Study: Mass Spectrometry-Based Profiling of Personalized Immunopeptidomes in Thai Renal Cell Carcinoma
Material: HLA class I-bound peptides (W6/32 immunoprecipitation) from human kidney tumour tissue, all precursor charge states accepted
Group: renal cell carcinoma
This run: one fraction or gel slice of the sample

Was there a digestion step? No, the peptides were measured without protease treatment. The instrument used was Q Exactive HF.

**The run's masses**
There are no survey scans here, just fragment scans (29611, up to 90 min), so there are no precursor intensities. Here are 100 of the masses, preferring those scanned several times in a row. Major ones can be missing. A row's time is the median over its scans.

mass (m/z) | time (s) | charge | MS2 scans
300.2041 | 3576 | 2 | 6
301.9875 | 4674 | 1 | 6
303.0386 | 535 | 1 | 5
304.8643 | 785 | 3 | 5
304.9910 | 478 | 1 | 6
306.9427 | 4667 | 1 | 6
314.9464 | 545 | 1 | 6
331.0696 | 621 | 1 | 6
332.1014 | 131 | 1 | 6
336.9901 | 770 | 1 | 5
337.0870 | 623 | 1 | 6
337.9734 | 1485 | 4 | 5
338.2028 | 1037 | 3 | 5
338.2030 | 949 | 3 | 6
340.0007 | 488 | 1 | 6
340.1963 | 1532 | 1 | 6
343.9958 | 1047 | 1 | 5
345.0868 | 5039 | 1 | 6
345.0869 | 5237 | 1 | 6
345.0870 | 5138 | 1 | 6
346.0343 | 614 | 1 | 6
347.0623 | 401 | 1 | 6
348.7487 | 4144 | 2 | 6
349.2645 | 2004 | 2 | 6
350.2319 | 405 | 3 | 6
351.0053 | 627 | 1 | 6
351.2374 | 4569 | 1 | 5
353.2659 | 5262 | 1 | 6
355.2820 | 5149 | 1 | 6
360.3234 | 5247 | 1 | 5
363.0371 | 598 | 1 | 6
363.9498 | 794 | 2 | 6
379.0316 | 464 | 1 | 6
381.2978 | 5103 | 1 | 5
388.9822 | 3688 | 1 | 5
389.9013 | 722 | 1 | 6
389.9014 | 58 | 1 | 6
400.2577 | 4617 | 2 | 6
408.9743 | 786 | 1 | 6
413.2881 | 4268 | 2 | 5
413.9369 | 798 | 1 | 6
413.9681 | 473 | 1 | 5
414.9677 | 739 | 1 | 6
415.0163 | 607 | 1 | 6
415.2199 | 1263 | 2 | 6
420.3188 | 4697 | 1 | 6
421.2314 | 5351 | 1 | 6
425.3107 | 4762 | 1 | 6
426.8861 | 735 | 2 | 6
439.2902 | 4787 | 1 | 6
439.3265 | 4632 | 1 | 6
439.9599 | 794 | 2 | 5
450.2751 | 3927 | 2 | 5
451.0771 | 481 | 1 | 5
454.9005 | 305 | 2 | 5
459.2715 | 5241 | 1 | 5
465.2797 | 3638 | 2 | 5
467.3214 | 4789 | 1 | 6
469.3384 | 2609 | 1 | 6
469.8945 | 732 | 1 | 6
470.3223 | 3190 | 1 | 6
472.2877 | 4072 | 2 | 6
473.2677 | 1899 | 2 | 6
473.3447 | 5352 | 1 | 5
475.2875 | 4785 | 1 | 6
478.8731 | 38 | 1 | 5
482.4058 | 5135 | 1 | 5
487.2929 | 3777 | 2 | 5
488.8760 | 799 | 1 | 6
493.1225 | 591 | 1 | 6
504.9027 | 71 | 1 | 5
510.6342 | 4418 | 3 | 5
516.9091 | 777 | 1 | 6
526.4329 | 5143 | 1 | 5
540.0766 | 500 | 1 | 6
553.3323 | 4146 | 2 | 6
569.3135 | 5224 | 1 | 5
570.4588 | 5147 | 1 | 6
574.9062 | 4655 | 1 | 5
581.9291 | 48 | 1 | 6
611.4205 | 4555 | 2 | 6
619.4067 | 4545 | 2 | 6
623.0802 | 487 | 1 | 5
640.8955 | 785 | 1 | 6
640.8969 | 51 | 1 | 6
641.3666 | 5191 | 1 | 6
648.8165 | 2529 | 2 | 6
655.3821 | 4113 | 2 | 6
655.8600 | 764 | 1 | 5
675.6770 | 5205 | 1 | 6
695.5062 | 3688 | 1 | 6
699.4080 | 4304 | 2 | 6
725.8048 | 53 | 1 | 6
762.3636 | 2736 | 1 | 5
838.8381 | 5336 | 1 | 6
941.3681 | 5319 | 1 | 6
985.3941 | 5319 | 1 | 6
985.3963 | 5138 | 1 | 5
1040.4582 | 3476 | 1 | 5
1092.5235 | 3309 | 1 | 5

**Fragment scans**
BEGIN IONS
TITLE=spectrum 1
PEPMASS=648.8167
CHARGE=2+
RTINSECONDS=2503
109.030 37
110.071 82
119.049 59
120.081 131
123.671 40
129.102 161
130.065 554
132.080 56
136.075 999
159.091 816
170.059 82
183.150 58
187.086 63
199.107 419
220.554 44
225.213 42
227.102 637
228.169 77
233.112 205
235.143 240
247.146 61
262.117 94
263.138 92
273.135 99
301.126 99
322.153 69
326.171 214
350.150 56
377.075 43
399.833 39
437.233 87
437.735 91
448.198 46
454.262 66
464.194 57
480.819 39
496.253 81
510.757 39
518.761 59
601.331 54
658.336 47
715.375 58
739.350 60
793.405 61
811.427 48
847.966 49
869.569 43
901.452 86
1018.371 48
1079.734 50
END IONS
What each peak is:
233.112	y2 +VD
227.102	b2 +PE
326.171	b3 +V
454.262	b4 +K
601.331	b5 +F
715.375	b6 +N
901.452	b7 +W
437.233	b4-NH3
199.107	a2
228.169	internal-VK
235.143	internal-YV-CO
262.117	internal-FN
263.138	internal-YV
273.135	internal-NW-CO
301.126	internal-NW
322.153	internal-WY-CO
350.150	internal-WY
448.198	internal-FNW
464.194	internal-NWY
120.081	immonium F
136.075	immonium Y
159.091	immonium W
Call: PEVKFNWYVD [0.99]

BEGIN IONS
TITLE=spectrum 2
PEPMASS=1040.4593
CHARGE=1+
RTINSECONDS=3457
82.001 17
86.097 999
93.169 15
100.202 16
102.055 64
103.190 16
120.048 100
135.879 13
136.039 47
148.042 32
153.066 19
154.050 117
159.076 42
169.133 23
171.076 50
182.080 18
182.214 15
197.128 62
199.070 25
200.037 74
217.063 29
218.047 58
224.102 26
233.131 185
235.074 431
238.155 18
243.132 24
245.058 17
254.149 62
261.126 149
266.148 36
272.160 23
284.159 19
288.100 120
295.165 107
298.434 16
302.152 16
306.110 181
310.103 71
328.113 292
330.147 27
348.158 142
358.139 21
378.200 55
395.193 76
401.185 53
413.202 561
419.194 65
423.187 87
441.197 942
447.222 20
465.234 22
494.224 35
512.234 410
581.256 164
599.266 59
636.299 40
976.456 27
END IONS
What each peak is:
182.080	y1 +Y
295.165	y2 +L
199.070	b2 +[Gln->pyro-Glu]-QS
328.113	b3 +E
441.197	b4 +I
512.234	b5 +A
599.266	b6 +S
378.200	y3-CH4SO
465.234	y4-CH4SO
423.187	b4-H2O
494.224	b5-H2O
581.256	b6-H2O
171.076	a2
413.202	a4
976.456	p-CH4SO
159.076	internal-AS
217.063	internal-SM[Oxidation]-H2O
233.131	internal-M[Oxidation]L-CO
235.074	internal-SM[Oxidation]
243.132	internal-EI
254.149	internal-IAS-H2O
261.126	internal-M[Oxidation]L
272.160	internal-IAS
288.100	internal-ASM[Oxidation]-H2O
306.110	internal-ASM[Oxidation]
330.147	internal-SM[Oxidation]L-H2O
348.158	internal-SM[Oxidation]L
419.194	internal-IASM[Oxidation]
86.097	immonium L/I
102.055	immonium E
Call: [Gln->pyro-Glu]-QSEIASM[Oxidation]LY [0.99]

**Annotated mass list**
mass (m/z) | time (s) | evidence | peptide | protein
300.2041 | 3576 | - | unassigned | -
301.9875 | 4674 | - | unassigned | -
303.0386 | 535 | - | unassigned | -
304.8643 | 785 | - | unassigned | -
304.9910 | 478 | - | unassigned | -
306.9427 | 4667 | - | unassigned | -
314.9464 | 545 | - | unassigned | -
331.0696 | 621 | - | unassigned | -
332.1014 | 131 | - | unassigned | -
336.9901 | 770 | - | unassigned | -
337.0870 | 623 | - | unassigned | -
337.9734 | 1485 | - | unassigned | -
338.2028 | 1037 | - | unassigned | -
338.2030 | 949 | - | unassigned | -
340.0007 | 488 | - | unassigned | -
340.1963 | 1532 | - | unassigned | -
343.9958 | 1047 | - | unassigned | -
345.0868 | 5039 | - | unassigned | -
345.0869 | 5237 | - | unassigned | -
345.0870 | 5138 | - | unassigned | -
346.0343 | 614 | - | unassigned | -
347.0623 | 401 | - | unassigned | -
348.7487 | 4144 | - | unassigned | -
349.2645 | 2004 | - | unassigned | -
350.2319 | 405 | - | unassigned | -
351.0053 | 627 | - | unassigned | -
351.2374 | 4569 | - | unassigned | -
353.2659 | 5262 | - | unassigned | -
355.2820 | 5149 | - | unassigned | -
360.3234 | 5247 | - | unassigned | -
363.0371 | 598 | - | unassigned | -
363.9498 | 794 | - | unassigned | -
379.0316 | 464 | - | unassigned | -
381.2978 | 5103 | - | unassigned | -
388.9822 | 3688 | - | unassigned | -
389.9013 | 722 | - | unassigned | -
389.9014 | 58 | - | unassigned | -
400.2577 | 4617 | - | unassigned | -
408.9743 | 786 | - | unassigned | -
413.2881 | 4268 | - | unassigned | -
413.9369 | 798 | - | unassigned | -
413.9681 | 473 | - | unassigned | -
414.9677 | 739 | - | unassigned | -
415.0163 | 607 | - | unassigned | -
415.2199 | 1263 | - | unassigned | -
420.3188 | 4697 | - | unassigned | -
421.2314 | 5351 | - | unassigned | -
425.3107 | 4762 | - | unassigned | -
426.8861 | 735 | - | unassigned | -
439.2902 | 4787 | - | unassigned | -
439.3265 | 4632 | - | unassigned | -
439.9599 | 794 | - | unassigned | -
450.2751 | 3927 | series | probably an ethoxylated polymer, in a series with steps of C2H4O | -
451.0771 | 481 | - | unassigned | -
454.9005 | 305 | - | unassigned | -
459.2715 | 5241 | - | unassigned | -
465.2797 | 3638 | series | probably an ethoxylated polymer, in a series with steps of C2H4O | -
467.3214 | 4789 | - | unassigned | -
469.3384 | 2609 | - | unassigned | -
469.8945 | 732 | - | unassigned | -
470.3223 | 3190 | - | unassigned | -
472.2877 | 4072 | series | probably an ethoxylated polymer, in a series with steps of C2H4O | -
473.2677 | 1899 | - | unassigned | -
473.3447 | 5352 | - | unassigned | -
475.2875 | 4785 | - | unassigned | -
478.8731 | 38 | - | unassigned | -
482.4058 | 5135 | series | probably an ethoxylated polymer, in a series with steps of C2H4O | -
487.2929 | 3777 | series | probably an ethoxylated polymer, in a series with steps of C2H4O | -
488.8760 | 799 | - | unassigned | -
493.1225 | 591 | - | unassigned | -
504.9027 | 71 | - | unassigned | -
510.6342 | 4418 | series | probably an ethoxylated polymer, in a series with steps of C2H4O | -
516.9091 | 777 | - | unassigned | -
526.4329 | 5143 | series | probably an ethoxylated polymer, in a series with steps of C2H4O | -
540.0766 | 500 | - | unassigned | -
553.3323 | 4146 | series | probably an ethoxylated polymer, in a series with steps of C2H4O | -
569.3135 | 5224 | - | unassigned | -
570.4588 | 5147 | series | probably an ethoxylated polymer, in a series with steps of C2H4O | -
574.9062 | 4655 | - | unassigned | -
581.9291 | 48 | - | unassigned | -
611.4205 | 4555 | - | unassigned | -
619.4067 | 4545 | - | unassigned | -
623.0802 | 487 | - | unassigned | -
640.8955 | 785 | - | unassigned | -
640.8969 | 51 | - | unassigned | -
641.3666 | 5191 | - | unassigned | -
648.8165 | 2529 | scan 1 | PEVKFNWYVD | Immunoglobulin gamma-1 heavy chain (P0DOX5) (or a close relative)
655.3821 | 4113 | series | probably an ethoxylated polymer, in a series with steps of C2H4O | -
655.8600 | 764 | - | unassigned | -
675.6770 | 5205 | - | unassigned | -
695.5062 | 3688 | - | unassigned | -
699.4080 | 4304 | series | probably an ethoxylated polymer, in a series with steps of C2H4O | -
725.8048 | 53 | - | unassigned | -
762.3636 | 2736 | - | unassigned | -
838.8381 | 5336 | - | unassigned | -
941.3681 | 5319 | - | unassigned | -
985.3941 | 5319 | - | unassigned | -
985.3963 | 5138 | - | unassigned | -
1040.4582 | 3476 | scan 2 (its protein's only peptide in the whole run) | [Gln->pyro-Glu]-QSEIASM[Oxidation]LY | KANK2 (rests on one peptide)
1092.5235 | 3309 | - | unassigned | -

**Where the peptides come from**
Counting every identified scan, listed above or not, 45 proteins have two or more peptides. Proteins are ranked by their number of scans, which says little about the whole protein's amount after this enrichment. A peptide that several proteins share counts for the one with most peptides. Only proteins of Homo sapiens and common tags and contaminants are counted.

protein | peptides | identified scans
DNA-dependent protein kinase catalytic subunit (PRKDC, P78527) | 6 | 8
Dynein light chain roadblock-type 1 (DYNLRB1, Q9NP97) | 2 | 7
Thioredoxin-interacting protein (TXNIP, Q9H3M7) | 3 | 6
Nesprin-2 (SYNE2, Q8WXH0) | 3 | 6
Low-density lipoprotein receptor-related protein 8 (LRP8, Q14114) (or a close relative) | 2 | 6
E3 ubiquitin-protein ligase MARCHF6 (MARCHF6, O60337) | 3 | 5
Protein transport protein Sec24C (SEC24C, P53992) | 3 | 4
Complement C3 (C3, P01024) | 3 | 4
Cyclic GMP-AMP phosphodiesterase SMPDL3A (SMPDL3A, Q92484) | 2 | 4
Collagen alpha-2(VI) chain (COL6A2, P12110) | 2 | 4
Alpha-actinin-1 (ACTN1, P12814) | 2 | 4
Tensin-1 (TNS1, Q9HBL0) | 2 | 4
Vimentin (VIM, P08670) | 2 | 4
Renin receptor (ATP6AP2, O75787) | 2 | 4
Tubulin beta chain (TUBB, P07437) | 2 | 4
Signal transducer and activator of transcription 3 (STAT3, P40763) | 2 | 4
UDP-N-acetylglucosamine--peptide N-acetylglucosaminyltransferase 110 kDa subunit (OGT, O15294) | 3 | 3
Guanine nucleotide-binding protein G(I)/G(S)/G(T) subunit beta-2 (GNB2, P62879) (or a close relative) | 2 | 3
Catenin alpha-1 (CTNNA1, P35221) (or a close relative) | 2 | 3
Cytoplasmic dynein 1 heavy chain 1 (DYNC1H1, Q14204) | 2 | 3
Small ribosomal subunit protein RACK1 (RACK1, P63244) | 2 | 3
Glutamine--fructose-6-phosphate aminotransferase [isomerizing] 1 (GFPT1, Q06210) | 2 | 3
tRNA (guanine(27)-N(2))-dimethyltransferase (TRMT1L, Q7Z2T5) | 2 | 3
Filamin-A (FLNA, P21333) | 2 | 3
Proteasome subunit beta type-5 (PSMB5, P28074) (or a close relative) | 2 | 3
Endoribonuclease Dicer (DICER1, Q9UPY3) | 2 | 3
Annexin A1 (ANXA1, P04083) | 2 | 3
Adapter SH3BGRL (SH3BGRL, O75368) | 2 | 3
Low-density lipoprotein receptor-related protein 2 (LRP2, P98164) | 2 | 2
BOS complex subunit TMEM147 (TMEM147, Q9BVK8) | 2 | 2
Neuroblast differentiation-associated protein AHNAK (AHNAK, Q09666) | 2 | 2
Histone H4 (H4C1, P62805) | 2 | 2
Fibrinogen beta chain (FGB, P02675) | 2 | 2
Immunoglobulin gamma-1 heavy chain (P0DOX5) (or a close relative) | 2 | 2
Regulator of G-protein signaling 5 (RGS5, O15539) | 2 | 2
Superkiller complex protein 8 (SKIC8, Q9GZS3) | 2 | 2
Serine/threonine-protein kinase SMG1 (SMG1, Q96Q15) | 2 | 2
Prenylated Rab acceptor protein 1 (RABAC1, Q9UI14) | 2 | 2
Nesprin-1 (SYNE1, Q8NF91) | 2 | 2
Exocyst complex component 4 (EXOC4, Q96A65) | 2 | 2
General vesicular transport factor p115 (USO1, O60763) | 2 | 2
Ankyrin-2 (ANK2, Q01484) | 2 | 2
Microtubule-actin cross-linking factor 1, isoforms 1/2/3/4/5 (MACF1, Q9UPN3) | 2 | 2
Protein THEMIS2 (THEMIS2, Q5TEJ8) | 2 | 2
ATP-binding cassette sub-family A member 2 (ABCA2, Q9BZC7) | 2 | 2